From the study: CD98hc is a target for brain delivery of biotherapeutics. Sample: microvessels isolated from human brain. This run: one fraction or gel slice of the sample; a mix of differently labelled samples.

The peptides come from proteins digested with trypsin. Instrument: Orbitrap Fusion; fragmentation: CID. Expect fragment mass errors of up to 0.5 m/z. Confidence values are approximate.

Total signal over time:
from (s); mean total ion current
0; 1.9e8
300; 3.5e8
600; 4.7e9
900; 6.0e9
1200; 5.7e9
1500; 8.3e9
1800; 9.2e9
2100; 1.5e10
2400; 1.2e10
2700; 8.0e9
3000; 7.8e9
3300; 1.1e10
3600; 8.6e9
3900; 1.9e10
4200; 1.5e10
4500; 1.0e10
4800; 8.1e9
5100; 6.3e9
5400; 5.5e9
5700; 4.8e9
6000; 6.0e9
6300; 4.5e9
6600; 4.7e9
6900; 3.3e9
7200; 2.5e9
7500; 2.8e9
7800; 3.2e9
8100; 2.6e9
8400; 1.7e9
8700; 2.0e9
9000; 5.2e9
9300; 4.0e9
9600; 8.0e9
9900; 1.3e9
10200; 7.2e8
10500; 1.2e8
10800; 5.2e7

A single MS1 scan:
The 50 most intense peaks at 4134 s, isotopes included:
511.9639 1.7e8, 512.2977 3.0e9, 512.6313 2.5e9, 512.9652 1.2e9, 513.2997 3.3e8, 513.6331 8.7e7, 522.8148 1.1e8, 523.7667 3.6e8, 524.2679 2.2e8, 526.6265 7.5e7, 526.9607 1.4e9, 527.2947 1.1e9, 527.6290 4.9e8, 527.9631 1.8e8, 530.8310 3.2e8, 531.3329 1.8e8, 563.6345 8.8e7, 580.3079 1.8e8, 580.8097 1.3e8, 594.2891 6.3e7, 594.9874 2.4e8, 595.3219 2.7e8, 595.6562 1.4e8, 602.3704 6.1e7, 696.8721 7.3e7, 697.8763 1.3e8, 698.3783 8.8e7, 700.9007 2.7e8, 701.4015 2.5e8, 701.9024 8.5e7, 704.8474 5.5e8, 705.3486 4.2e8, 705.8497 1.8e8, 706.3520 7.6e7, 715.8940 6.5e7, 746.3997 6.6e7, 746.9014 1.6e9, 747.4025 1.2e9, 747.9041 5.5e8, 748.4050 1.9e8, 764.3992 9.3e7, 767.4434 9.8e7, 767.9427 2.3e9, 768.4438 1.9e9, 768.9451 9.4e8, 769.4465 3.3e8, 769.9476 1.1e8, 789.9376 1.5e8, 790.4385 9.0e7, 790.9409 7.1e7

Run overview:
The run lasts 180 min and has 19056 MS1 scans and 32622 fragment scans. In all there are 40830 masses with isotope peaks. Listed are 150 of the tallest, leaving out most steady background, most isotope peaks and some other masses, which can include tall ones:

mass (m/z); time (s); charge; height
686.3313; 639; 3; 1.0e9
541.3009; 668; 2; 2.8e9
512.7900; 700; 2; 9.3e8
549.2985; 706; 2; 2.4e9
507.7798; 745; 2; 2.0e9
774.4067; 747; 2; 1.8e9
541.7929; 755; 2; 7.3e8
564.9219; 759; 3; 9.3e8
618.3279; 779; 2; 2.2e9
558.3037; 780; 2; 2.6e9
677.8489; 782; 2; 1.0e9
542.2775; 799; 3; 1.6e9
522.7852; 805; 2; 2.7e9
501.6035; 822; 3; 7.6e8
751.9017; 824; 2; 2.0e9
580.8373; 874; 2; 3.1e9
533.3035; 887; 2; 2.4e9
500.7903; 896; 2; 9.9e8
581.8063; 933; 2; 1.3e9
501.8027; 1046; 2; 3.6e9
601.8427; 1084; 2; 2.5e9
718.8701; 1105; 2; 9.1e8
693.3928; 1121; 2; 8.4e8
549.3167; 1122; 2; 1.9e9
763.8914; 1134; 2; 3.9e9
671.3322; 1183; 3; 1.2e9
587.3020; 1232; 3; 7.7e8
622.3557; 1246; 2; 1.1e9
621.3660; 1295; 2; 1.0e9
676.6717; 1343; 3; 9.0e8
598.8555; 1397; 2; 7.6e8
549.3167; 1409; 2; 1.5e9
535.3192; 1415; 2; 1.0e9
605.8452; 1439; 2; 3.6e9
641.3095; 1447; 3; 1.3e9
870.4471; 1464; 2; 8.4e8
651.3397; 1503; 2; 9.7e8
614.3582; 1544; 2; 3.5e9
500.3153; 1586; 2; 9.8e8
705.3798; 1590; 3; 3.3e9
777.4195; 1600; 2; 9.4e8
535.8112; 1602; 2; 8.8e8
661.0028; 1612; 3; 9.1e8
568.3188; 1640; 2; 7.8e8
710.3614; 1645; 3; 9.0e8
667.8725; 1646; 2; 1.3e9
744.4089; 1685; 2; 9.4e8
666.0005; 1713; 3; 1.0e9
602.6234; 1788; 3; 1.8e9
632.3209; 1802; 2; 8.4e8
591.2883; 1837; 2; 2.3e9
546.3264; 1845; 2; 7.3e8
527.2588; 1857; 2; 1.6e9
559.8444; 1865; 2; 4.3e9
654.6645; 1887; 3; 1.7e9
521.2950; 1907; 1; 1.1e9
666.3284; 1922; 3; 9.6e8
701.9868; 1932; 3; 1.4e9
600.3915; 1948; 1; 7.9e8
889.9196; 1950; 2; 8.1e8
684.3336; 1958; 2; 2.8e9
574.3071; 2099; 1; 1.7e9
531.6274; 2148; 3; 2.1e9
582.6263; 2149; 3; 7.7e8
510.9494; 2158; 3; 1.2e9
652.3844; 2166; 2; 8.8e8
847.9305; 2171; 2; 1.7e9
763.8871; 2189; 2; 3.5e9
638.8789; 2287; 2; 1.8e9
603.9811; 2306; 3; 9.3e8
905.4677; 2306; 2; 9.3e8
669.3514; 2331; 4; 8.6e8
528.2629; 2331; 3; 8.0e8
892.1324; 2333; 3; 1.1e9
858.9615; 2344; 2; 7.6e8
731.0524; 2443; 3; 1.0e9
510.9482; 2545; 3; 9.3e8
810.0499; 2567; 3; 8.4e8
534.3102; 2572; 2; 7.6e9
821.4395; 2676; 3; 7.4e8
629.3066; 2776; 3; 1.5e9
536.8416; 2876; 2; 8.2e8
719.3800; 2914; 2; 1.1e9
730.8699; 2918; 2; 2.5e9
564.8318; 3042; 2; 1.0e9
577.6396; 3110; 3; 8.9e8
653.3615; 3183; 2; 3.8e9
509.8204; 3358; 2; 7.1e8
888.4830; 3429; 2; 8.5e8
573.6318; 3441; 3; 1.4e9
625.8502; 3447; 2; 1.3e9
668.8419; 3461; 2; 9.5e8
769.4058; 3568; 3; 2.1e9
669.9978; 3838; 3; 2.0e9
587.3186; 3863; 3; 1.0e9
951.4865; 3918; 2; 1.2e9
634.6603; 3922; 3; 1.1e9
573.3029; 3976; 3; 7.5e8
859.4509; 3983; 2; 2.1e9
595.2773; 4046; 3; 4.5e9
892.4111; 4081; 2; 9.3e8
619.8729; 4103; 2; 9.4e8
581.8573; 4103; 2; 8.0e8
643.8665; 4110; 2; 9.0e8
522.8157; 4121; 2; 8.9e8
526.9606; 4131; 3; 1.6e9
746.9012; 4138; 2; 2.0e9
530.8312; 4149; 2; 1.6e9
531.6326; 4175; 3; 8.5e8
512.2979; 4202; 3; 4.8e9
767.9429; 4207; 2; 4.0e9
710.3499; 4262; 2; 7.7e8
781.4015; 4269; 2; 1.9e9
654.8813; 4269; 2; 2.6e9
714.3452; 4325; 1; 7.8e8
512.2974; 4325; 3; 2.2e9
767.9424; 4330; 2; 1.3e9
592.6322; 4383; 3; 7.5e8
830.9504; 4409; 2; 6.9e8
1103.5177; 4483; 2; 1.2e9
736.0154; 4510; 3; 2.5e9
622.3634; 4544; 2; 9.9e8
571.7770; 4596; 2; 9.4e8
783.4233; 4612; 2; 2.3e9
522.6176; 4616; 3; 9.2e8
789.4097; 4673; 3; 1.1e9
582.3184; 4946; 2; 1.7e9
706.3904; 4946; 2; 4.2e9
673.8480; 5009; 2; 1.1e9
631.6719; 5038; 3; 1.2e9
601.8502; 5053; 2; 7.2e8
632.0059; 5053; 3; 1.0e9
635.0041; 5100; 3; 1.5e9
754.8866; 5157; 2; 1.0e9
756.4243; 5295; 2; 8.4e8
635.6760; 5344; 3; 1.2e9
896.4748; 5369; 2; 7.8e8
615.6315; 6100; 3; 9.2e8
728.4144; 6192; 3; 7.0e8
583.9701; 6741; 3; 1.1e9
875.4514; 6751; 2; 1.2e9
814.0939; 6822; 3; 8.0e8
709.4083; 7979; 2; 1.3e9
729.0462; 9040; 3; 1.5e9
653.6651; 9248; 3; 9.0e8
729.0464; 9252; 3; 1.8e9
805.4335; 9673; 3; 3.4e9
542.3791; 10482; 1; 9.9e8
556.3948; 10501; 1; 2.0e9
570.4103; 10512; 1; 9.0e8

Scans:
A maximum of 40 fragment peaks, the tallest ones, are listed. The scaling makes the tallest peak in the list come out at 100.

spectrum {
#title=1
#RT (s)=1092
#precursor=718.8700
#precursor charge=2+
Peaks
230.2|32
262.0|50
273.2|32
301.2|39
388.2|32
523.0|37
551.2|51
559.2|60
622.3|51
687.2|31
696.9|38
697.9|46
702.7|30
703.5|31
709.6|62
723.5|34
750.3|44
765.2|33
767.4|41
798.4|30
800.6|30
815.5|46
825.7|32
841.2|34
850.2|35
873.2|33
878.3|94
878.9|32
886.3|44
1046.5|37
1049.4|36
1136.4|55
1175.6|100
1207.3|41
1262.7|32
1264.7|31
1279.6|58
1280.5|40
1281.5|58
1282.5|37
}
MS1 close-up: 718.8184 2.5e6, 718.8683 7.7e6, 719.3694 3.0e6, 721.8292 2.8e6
Peptide: (tmt)-ASYAQQPAESR (prob. 99%)
Annotation: 262.0 [y(2)], 273.2 [a(1)], 301.2 [b(1)], 388.2 [b(2)], 551.2 [b(3)], 559.2 [y(5)], 622.3 [b(4)], 687.2 [y(6)], 709.6 [precursor-H2O^2], 750.3 [b(5)], 815.5 [y(7)], 886.3 [y(8)], 1046.5 [b(8)], 1049.4 [y(9)], 1136.4 [y(10)], 1175.6 [b(9)], 1262.7 [b(10)]

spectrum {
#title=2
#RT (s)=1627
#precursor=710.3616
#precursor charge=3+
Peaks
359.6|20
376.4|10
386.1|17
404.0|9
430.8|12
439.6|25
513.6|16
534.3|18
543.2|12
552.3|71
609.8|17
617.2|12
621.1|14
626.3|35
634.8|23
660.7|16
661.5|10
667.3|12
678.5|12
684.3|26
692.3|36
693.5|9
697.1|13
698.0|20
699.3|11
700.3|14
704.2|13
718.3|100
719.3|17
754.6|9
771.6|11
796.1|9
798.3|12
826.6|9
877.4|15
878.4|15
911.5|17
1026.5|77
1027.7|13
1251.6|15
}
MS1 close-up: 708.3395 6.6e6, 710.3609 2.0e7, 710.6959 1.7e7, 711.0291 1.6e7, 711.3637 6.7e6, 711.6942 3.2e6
Peptide: (tmt)-HSQTIDDPQC(cam)PSGTK(tmt) (prob. 99%)
Annotation: 376.4 [y(1)], 513.6 [b(7)^2], 534.3 [y(3)], 543.2 [y(8)-H2O^2], 552.3 [y(8)^2], 609.8 [y(9)^2], 626.3 [b(9)^2], 667.3 [y(10)^2], 700.3 [y(5)-H2O], 718.3 [y(5)], 719.3 [y(5) isotope], 798.3 [b(12)^2], 877.4 [b(14)^2], 878.4 [y(6)], 911.5 [b(6)], 1026.5 [b(7)], 1027.7 [b(7) isotope], 1251.6 [b(9)]

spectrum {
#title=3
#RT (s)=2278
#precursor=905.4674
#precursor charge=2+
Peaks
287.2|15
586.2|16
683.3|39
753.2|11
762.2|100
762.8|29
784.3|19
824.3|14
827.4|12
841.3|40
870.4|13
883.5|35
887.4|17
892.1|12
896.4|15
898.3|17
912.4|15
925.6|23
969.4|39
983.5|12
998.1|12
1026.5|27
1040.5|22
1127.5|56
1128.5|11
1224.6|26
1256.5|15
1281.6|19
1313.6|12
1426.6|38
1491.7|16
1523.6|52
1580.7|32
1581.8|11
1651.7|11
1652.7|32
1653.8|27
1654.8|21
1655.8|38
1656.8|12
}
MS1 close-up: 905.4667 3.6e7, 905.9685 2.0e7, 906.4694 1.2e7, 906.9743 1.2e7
Peptide: (tmt)-GPP(ox)GESGAAGPTGPIGSR (prob. 90%)
Annotation: 287.2 [b(1)], 586.2 [y(6)], 683.3 [b(5)], 762.2 [y(17)^2], 784.3 [y(8)], 824.3 [y(9)-NH3], 827.4 [b(7)], 841.3 [y(9)], 870.4 [a(8)], 896.4 [precursor-H2O^2], 898.3 [b(8)], 912.4 [y(10)], 969.4 [b(9)], 983.5 [y(11)], 1026.5 [b(10)], 1040.5 [y(12)], 1127.5 [y(13)], 1128.5 [y(13) isotope], 1224.6 [b(12)], 1256.5 [y(14)], 1281.6 [b(13)], 1313.6 [y(15)], 1426.6 [y(16)], 1491.7 [b(15)], 1523.6 [y(17)]

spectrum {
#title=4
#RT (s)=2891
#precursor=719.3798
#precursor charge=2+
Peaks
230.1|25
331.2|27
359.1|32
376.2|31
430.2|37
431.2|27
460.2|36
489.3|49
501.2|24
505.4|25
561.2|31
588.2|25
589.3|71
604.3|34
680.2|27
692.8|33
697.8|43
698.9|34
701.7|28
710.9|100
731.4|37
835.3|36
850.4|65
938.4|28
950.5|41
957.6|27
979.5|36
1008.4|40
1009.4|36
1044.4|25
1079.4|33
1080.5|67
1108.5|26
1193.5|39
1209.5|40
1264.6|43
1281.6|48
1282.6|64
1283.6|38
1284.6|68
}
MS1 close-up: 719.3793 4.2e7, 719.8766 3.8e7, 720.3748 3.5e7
Peptide: (tmt)-EAASYQEALAR (prob. 99%)
Annotation: 331.2 [a(1)], 359.1 [y(3) or b(1)], 430.2 [y(4) or b(2)], 501.2 [b(3)], 588.2 [b(4)], 850.4 [y(7)], 1008.4 [y(9)], 1079.4 [y(10)]

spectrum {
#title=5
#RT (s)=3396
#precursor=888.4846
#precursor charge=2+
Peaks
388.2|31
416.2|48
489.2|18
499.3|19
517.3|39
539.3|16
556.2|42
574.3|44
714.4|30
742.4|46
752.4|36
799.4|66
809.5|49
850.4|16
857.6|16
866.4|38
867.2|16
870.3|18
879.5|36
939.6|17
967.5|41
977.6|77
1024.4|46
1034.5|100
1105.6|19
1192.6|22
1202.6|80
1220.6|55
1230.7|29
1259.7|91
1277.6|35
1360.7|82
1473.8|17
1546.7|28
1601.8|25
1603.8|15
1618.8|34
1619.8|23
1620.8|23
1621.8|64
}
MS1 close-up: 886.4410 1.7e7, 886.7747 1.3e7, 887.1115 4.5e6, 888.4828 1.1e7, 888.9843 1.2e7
Peptide: (tmt)-GETGPAGPAGPVGPVGAR (prob. 99%)
Annotation: 388.2 [a(2)], 416.2 [b(2)], 489.2 [a(3) or y(11)^2], 499.3 [y(5) or b(3)-H2O], 517.3 [b(3)], 539.3 [y(6)-NH3], 556.2 [y(6)], 574.3 [b(4)], 714.4 [a(6)], 742.4 [b(6)], 752.4 [y(8)], 799.4 [b(7)], 809.5 [y(9)], 879.5 [precursor-H2O^2], 967.5 [b(9)], 977.6 [y(11)], 1024.4 [b(10)], 1034.5 [y(12)], 1105.6 [y(13)], 1192.6 [a(12)], 1202.6 [y(14)], 1220.6 [b(12)], 1259.7 [y(15)], 1277.6 [b(13)], 1360.7 [y(16)], 1473.8 [b(15)], 1601.8 [b(17)]

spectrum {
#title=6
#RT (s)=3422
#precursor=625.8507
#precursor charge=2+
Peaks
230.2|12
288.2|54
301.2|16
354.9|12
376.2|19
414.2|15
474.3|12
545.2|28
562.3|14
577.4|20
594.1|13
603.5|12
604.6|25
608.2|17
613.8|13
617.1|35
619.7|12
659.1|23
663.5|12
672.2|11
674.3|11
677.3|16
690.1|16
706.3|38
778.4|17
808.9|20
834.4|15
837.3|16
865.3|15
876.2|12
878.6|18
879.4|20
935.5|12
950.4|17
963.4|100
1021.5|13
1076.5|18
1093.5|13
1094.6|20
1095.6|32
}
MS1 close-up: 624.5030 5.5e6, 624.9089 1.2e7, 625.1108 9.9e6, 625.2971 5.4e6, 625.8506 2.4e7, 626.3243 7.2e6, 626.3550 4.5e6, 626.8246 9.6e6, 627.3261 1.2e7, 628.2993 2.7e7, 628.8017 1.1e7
Peptide: (tmt)-ALYEQEIR (prob. 99%)
Annotation: 288.2 [y(2)], 301.2 [b(1)], 414.2 [b(2)], 545.2 [y(4)], 577.4 [b(3)], 617.1 [precursor-H2O^2], 674.3 [y(5)], 706.3 [b(4)], 834.4 [b(5)], 837.3 [y(6)], 935.5 [a(6)], 950.4 [y(7)], 963.4 [b(6)], 1076.5 [b(7)]

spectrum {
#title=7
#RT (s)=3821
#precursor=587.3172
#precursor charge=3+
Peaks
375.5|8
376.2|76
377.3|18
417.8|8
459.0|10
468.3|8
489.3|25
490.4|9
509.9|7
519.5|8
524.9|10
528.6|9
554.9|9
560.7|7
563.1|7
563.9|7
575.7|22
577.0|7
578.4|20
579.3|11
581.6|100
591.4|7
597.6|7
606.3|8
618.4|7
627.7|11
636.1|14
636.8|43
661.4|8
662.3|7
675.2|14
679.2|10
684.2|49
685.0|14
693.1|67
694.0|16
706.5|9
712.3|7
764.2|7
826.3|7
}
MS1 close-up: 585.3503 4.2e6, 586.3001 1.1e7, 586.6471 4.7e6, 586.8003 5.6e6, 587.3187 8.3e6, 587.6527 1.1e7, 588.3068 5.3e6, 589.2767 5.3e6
Peptide: SQHPYVLTEDTLK(tmt) (prob. 95%)
Annotation: 376.2 [y(1)], 377.3 [y(1) isotope], 417.8 [y(5)^2], 468.3 [y(6)^2], 489.3 [y(2)], 490.4 [y(2) isotope], 524.9 [y(7)^2], 528.6 [b(9)^2], 581.6 [precursor-H2O^3], 693.1 [b(12)^2], 712.3 [b(6)]

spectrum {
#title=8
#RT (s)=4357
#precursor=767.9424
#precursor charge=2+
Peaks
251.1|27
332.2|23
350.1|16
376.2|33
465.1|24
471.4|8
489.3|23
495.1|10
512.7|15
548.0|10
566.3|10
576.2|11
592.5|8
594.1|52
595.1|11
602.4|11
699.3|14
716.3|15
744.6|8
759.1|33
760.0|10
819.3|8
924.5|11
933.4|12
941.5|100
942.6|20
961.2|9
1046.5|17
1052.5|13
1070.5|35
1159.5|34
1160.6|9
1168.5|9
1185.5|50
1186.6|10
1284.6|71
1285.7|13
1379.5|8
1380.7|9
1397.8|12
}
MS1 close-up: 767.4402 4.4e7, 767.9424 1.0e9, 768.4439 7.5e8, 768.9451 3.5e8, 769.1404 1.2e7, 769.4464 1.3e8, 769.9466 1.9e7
Peptide: HLVDEPQNLIK(tmt) (prob. 99%)
Annotation: 251.1 [b(2)], 332.2 [b(3)-H2O], 350.1 [b(3)], 376.2 [y(1)], 465.1 [b(4)], 471.4 [y(6)^2 or y(2)-H2O], 489.3 [y(2)], 576.2 [b(5)-H2O], 594.1 [b(5)], 595.1 [b(5) isotope], 602.4 [y(3)], 699.3 [y(4)-NH3 or y(10)^2], 716.3 [y(4)], 759.1 [precursor-H2O^2], 819.3 [b(7)], 924.5 [y(6)-NH3], 933.4 [b(8)], 941.5 [y(6)], 942.6 [y(6) isotope], 1046.5 [b(9)], 1052.5 [y(7)-H2O], 1070.5 [y(7)], 1159.5 [b(10)], 1160.6 [b(10) isotope], 1168.5 [y(8)-NH3], 1185.5 [y(8)], 1186.6 [y(8) isotope], 1284.6 [y(9)], 1285.7 [y(9) isotope], 1380.7 [y(10)-NH3], 1397.8 [y(10)]

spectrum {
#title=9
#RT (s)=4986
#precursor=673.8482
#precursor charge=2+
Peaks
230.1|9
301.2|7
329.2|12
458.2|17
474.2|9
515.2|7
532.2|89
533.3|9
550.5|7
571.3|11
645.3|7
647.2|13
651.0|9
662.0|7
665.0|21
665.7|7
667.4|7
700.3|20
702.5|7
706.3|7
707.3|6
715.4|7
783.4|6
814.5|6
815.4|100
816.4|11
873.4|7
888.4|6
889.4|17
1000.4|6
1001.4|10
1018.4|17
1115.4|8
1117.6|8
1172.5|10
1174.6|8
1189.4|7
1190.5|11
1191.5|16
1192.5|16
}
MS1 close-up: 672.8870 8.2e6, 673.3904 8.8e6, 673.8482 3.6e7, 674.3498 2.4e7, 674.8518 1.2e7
Peptide: (tmt)-VELEDWNGR (prob. 99%)
Annotation: 301.2 [a(1)], 329.2 [b(1)], 458.2 [b(2)], 515.2 [y(4)-NH3], 532.2 [y(4)], 533.3 [y(4) isotope], 571.3 [b(3)], 647.2 [y(5)], 665.0 [precursor-H2O^2], 700.3 [b(4)], 815.4 [b(5)], 816.4 [b(5) isotope], 889.4 [y(7)], 1000.4 [y(8)-H2O], 1001.4 [b(6) or y(8)-NH3], 1018.4 [y(8)], 1115.4 [b(7)], 1172.5 [b(8)]

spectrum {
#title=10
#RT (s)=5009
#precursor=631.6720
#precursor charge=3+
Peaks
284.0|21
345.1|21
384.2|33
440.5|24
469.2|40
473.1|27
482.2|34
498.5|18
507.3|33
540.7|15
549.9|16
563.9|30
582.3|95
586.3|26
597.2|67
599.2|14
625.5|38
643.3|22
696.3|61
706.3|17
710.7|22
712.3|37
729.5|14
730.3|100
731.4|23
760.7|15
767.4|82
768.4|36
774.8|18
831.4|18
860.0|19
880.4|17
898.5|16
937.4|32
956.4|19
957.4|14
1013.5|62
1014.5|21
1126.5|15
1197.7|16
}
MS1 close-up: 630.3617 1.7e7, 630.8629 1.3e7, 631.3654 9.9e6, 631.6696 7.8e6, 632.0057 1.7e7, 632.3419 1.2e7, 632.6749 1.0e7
Peptide: (tmt)-QDLGSPEGIAVDHLGR (prob. 99%)
Annotation: 345.1 [y(3)], 384.2 [y(7)^2], 440.5 [y(8)^2], 469.2 [y(9)^2], 473.1 [b(2)], 482.2 [y(4)], 498.5 [b(8)-H2O^2], 507.3 [b(8)^2], 563.9 [b(9)^2], 582.3 [y(11)^2], 586.3 [b(3)], 597.2 [y(5)], 599.2 [b(10)^2], 643.3 [b(4)], 696.3 [y(6)], 706.3 [b(12)^2], 710.7 [y(14)^2], 730.3 [b(5)], 731.4 [b(5) isotope], 767.4 [y(7)], 774.8 [b(13)^2], 831.4 [b(14)^2], 860.0 [b(15)^2], 880.4 [y(8)], 937.4 [y(9)], 956.4 [b(7)], 957.4 [b(7) isotope], 1013.5 [b(8)], 1014.5 [b(8) isotope], 1126.5 [b(9)]

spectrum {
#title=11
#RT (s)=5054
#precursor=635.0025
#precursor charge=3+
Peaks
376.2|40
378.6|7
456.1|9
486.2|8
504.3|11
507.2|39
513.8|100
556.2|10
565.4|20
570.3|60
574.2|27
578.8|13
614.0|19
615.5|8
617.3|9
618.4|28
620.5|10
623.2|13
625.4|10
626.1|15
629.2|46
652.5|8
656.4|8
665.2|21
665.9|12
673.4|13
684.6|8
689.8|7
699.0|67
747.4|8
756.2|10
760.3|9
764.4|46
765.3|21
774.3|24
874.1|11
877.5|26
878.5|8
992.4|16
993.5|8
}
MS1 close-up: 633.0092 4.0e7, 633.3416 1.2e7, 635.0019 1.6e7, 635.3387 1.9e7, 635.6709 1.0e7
Peptide: (tmt)-GTADVTHDLQEMK(tmt) (prob. 99%)
Annotation: 376.2 [y(1)], 378.6 [b(6)-H2O^2], 456.1 [b(7)^2], 507.2 [y(2)], 513.8 [b(8)^2], 556.2 [b(4)-H2O or y(7)-H2O^2], 565.4 [y(7)^2], 570.3 [b(9)^2], 574.2 [b(4)], 625.4 [b(10)-H2O^2], 629.2 [precursor-H2O^3], 656.4 [y(9)-H2O^2], 665.2 [y(9)^2], 673.4 [b(5)], 689.8 [b(11)-H2O^2], 699.0 [b(11)^2], 747.4 [y(4)-NH3], 764.4 [y(4)], 765.3 [y(4) isotope], 774.3 [b(6)], 877.5 [y(5)], 878.5 [y(5) isotope], 992.4 [y(6)], 993.5 [y(6) isotope]

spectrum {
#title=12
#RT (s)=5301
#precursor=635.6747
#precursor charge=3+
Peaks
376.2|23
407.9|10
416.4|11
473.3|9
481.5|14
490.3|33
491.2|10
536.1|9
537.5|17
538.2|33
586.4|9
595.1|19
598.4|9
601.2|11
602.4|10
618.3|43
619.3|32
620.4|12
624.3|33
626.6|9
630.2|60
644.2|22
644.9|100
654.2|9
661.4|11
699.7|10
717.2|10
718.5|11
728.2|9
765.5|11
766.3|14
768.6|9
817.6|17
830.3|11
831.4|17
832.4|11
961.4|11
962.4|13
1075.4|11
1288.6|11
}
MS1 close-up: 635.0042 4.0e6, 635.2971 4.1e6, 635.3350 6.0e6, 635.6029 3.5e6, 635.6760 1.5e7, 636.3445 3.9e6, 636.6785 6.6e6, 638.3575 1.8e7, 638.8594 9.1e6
Peptide: (tmt)-EVDEQMLNVQNK(tmt) (prob. 99%)
Annotation: 376.2 [y(1)], 416.4 [y(5)^2], 481.5 [b(6)^2], 490.3 [y(2)], 491.2 [y(2) isotope], 538.2 [y(7)^2 or b(7)^2], 595.1 [b(8)^2], 601.2 [y(3)-NH3], 618.3 [y(3)], 644.2 [b(9)^2], 765.5 [b(11)^2], 830.3 [b(5)], 831.4 [y(5)], 832.4 [y(5) isotope], 961.4 [b(6)]

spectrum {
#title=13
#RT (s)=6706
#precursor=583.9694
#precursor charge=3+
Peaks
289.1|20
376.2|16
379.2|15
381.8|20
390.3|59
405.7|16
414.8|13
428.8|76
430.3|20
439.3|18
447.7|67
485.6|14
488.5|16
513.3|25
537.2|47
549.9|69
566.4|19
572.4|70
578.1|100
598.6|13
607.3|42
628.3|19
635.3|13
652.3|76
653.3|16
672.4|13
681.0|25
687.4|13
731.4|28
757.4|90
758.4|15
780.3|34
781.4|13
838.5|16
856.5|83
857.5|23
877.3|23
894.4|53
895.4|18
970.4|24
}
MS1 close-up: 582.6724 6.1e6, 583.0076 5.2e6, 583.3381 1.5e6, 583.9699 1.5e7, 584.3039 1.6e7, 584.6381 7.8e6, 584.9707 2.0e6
Peptide: (tmt)-GLIDEVNQDFTNR (prob. 99%)
Annotation: 289.1 [y(2)], 381.8 [y(6)-H2O^2], 390.3 [y(3)], 428.8 [b(6)^2], 447.7 [y(7)^2], 513.3 [b(3)], 537.2 [y(4)], 549.9 [b(8)^2], 578.1 [precursor-H2O^3], 607.3 [b(9)^2], 628.3 [b(4)], 652.3 [y(5)], 653.3 [y(5) isotope], 681.0 [b(10)^2], 731.4 [b(11)^2], 757.4 [b(5)], 758.4 [b(5) isotope], 780.3 [y(6)], 781.4 [y(6) isotope], 856.5 [b(6)], 857.5 [b(6) isotope], 894.4 [y(7)], 895.4 [y(7) isotope], 970.4 [b(7)]

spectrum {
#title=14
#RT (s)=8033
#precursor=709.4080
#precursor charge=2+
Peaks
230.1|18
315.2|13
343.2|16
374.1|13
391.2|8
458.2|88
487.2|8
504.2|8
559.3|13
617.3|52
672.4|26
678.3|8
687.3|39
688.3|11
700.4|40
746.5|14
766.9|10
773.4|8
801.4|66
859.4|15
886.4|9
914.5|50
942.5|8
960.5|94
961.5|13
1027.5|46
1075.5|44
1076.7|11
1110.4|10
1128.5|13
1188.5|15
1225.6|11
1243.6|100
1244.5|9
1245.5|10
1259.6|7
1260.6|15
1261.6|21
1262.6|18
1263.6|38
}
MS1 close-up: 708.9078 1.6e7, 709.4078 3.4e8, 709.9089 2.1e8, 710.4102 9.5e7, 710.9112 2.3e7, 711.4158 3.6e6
Peptide: (tmt)-IDTIEIITDR (prob. 99%)
Annotation: 315.2 [a(1)], 343.2 [b(1)], 374.1 [y(3)-NH3 or y(6)^2], 391.2 [y(3)], 458.2 [b(2)], 487.2 [y(4)-NH3], 504.2 [y(4)], 559.3 [b(3)], 617.3 [y(5)], 672.4 [b(4)], 700.4 [precursor-H2O^2], 746.5 [y(6)], 773.4 [a(5)], 801.4 [b(5)], 859.4 [y(7)], 914.5 [b(6)], 942.5 [y(8)-H2O], 960.5 [y(8)], 961.5 [y(8) isotope], 1027.5 [b(7)], 1075.5 [y(9)], 1076.7 [y(9) isotope], 1128.5 [b(8)], 1225.6 [b(9)-H2O], 1243.6 [b(9)], 1244.5 [b(9) isotope]

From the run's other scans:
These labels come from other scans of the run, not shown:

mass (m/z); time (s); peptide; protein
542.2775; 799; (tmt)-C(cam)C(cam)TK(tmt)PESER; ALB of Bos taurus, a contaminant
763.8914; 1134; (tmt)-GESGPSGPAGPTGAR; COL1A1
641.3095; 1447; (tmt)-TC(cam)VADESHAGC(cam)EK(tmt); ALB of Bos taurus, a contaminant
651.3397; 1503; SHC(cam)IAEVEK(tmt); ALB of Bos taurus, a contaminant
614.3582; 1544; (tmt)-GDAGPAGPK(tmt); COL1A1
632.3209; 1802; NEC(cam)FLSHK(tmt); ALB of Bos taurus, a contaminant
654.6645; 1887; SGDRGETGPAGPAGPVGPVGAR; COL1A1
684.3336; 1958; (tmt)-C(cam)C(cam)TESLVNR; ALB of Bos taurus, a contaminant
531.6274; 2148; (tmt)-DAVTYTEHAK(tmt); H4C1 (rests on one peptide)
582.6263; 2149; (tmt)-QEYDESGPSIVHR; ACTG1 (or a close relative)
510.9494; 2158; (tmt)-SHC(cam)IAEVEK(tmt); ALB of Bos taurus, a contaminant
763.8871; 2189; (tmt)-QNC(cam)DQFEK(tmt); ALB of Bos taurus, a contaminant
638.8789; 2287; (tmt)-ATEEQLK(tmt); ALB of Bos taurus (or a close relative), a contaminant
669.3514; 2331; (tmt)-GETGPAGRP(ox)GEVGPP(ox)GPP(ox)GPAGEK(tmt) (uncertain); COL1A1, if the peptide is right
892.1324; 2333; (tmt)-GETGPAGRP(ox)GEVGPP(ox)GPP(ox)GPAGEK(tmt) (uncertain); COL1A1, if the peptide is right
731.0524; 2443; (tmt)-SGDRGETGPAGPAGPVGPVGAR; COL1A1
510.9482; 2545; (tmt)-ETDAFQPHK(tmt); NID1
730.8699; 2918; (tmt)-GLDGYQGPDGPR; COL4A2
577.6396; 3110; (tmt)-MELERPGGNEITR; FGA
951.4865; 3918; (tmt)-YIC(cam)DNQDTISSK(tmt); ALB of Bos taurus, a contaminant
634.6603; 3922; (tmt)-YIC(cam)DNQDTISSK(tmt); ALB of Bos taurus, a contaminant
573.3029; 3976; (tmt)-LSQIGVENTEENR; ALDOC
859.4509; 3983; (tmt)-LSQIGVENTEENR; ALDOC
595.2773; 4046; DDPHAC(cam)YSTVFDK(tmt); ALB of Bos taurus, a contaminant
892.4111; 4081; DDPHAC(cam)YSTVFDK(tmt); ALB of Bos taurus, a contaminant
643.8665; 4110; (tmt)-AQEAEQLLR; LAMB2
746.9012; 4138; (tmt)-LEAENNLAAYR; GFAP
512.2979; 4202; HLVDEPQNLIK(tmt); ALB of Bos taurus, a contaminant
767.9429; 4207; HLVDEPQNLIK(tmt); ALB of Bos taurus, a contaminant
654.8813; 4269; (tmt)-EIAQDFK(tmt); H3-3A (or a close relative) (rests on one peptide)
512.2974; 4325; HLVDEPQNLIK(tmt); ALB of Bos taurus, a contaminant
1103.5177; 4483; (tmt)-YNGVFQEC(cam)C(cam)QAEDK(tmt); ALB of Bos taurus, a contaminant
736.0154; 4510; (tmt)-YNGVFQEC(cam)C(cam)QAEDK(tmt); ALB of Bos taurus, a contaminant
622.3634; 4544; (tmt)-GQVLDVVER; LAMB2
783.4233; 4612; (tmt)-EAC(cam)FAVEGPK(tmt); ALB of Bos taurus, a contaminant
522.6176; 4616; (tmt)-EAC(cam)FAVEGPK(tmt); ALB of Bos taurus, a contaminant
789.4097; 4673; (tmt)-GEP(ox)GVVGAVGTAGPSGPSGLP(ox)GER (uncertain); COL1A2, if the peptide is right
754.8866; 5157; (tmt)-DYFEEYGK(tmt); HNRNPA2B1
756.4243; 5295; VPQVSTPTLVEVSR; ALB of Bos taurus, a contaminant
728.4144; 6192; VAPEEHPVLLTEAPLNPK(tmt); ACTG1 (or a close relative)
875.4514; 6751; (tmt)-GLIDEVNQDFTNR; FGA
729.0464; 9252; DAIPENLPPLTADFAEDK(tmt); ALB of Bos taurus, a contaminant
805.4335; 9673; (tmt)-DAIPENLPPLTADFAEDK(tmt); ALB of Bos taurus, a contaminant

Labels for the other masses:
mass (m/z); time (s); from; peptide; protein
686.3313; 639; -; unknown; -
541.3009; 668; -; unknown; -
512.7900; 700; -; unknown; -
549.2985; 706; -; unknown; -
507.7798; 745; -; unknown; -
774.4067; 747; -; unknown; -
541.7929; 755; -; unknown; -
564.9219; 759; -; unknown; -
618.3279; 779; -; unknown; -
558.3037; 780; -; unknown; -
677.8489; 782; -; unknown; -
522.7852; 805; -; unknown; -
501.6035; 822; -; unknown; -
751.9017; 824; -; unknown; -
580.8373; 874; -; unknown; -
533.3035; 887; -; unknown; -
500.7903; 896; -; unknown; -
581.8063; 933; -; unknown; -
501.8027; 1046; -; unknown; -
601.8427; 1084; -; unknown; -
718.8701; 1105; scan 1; (tmt)-ASYAQQPAESR; HSPG2
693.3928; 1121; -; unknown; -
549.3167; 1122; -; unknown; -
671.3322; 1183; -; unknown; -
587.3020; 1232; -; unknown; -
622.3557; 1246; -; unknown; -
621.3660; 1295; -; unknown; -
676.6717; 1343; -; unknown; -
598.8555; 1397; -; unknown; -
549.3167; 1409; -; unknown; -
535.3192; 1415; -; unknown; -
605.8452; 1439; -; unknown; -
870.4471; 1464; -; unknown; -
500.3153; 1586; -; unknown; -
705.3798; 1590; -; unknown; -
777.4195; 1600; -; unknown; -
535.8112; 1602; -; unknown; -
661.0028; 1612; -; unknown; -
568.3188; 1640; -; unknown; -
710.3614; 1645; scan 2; (tmt)-HSQTIDDPQC(cam)PSGTK(tmt); COL4A1
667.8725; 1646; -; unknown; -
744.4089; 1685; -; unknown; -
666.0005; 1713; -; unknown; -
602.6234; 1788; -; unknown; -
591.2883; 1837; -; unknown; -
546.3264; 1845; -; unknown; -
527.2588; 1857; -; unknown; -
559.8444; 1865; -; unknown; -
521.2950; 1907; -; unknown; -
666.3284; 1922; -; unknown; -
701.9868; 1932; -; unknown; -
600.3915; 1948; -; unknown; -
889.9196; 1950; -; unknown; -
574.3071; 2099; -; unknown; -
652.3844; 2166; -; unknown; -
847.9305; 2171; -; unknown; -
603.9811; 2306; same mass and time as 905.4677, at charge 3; (tmt)-GPP(ox)GESGAAGPTGPIGSR; COL1A2
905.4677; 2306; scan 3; (tmt)-GPP(ox)GESGAAGPTGPIGSR; COL1A2
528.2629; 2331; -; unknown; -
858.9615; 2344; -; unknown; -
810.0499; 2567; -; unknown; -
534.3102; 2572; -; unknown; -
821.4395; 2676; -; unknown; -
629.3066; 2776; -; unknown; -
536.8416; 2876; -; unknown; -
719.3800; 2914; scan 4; (tmt)-EAASYQEALAR; GFAP
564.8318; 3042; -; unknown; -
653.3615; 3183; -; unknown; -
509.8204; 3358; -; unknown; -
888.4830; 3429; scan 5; (tmt)-GETGPAGPAGPVGPVGAR; COL1A1
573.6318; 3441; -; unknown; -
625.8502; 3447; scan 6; (tmt)-ALYEQEIR; NEFL
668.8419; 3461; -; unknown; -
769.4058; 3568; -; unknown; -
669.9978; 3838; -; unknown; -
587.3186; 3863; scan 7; SQHPYVLTEDTLK(tmt); COL6A3
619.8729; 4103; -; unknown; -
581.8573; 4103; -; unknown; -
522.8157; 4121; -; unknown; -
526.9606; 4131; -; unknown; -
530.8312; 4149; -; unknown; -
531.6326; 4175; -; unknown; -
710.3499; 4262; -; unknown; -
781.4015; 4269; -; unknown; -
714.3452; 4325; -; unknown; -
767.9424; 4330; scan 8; HLVDEPQNLIK(tmt); ALB of Bos taurus, a contaminant
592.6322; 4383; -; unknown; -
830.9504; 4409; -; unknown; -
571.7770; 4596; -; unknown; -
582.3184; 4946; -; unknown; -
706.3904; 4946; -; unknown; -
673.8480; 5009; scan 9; (tmt)-VELEDWNGR; FGG
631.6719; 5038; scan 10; (tmt)-QDLGSPEGIAVDHLGR; NID1
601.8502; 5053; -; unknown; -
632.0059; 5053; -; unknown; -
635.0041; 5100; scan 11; (tmt)-GTADVTHDLQEMK(tmt); SLC2A1
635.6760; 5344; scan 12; (tmt)-EVDEQMLNVQNK(tmt); TUBB4B (or a close relative)
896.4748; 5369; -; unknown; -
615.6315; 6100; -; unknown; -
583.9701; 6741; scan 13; (tmt)-GLIDEVNQDFTNR; FGA
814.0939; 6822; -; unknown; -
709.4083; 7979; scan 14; (tmt)-IDTIEIITDR; HNRNPA2B1
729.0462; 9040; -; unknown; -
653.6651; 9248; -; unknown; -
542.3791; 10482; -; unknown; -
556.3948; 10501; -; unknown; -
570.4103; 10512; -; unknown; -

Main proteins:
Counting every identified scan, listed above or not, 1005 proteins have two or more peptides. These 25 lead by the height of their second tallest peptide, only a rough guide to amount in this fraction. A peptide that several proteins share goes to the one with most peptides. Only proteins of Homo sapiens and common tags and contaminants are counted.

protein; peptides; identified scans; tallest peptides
Albumin (ALB, P02769, Bos taurus), a common contaminant; 41; 155; 4.8e9 4.5e9 4.3e9
Collagen alpha-1(I) chain (COL1A1, P02452); 16; 51; 3.9e9 3.5e9 1.7e9
Glial fibrillary acidic protein (GFAP, P14136); 21; 44; 2.0e9 1.1e9 5.6e8
Heterogeneous nuclear ribonucleoproteins A2/B1 (HNRNPA2B1, P22626); 9; 13; 1.3e9 1.0e9 8.7e7
Nidogen-1 (NID1, P14543); 21; 48; 1.2e9 9.3e8 2.6e8
Collagen alpha-2(I) chain (COL1A2, P08123); 10; 21; 1.1e9 9.3e8 8.2e8
Laminin subunit beta-2 (LAMB2, P55268); 42; 85; 9.9e8 9.0e8 5.3e8
Fibrinogen alpha chain (FGA, P02671); 13; 44; 1.2e9 8.9e8 2.2e8
Actin, cytoplasmic 2 (ACTG1, P63261); 16; 45; 3.3e9 7.7e8 7.0e8
Tubulin beta-4B chain (TUBB4B, P68371); 3; 23; 1.2e9 7.5e8 6.0e7
Myosin-9 (MYH9, P35579); 61; 142; 1.7e9 6.7e8 4.8e8
Collagen alpha-2(IV) chain (COL4A2, P08572); 14; 40; 2.5e9 6.6e8 4.5e8
RNA-binding protein FUS (FUS, P35637); 4; 10; 6.6e8 6.4e8 4.3e7
Basement membrane-specific heparan sulfate proteoglycan core protein (HSPG2, P98160); 55; 107; 9.1e8 6.2e8 3.2e8
Neurofilament light polypeptide (NEFL, P07196); 12; 30; 1.3e9 5.2e8 4.9e8
Collagen alpha-3(VI) chain (COL6A3, P12111); 29; 55; 1.0e9 5.0e8 4.0e8
Fibrinogen gamma chain (FGG, P02679); 11; 16; 1.1e9 3.7e8 2.7e8
Tubulointerstitial nephritis antigen-like (TINAGL1, Q9GZM7); 7; 25; 4.4e8 3.5e8 8.7e7
Fructose-bisphosphate aldolase C (ALDOC, P09972); 13; 22; 2.1e9 3.5e8 2.9e8
Tubulin alpha-1A chain (TUBA1A, Q71U36) (or a close relative); 9; 40; 6.9e8 3.3e8 3.2e8
Peptidyl-prolyl cis-trans isomerase A (PPIA, P62937); 3; 5; 4.3e8 3.3e8 2.3e8
Laminin subunit alpha-5 (LAMA5, O15230); 37; 54; 3.2e8 3.2e8 1.5e8
Heat shock protein HSP 90-alpha (HSP90AA1, P07900); 14; 22; 4.3e8 3.2e8 1.9e8
Creatine kinase B-type (CKB, P12277); 13; 31; 6.8e8 3.1e8 1.0e8
Nidogen-2 (NID2, Q14112); 22; 30; 5.0e8 3.0e8 1.2e8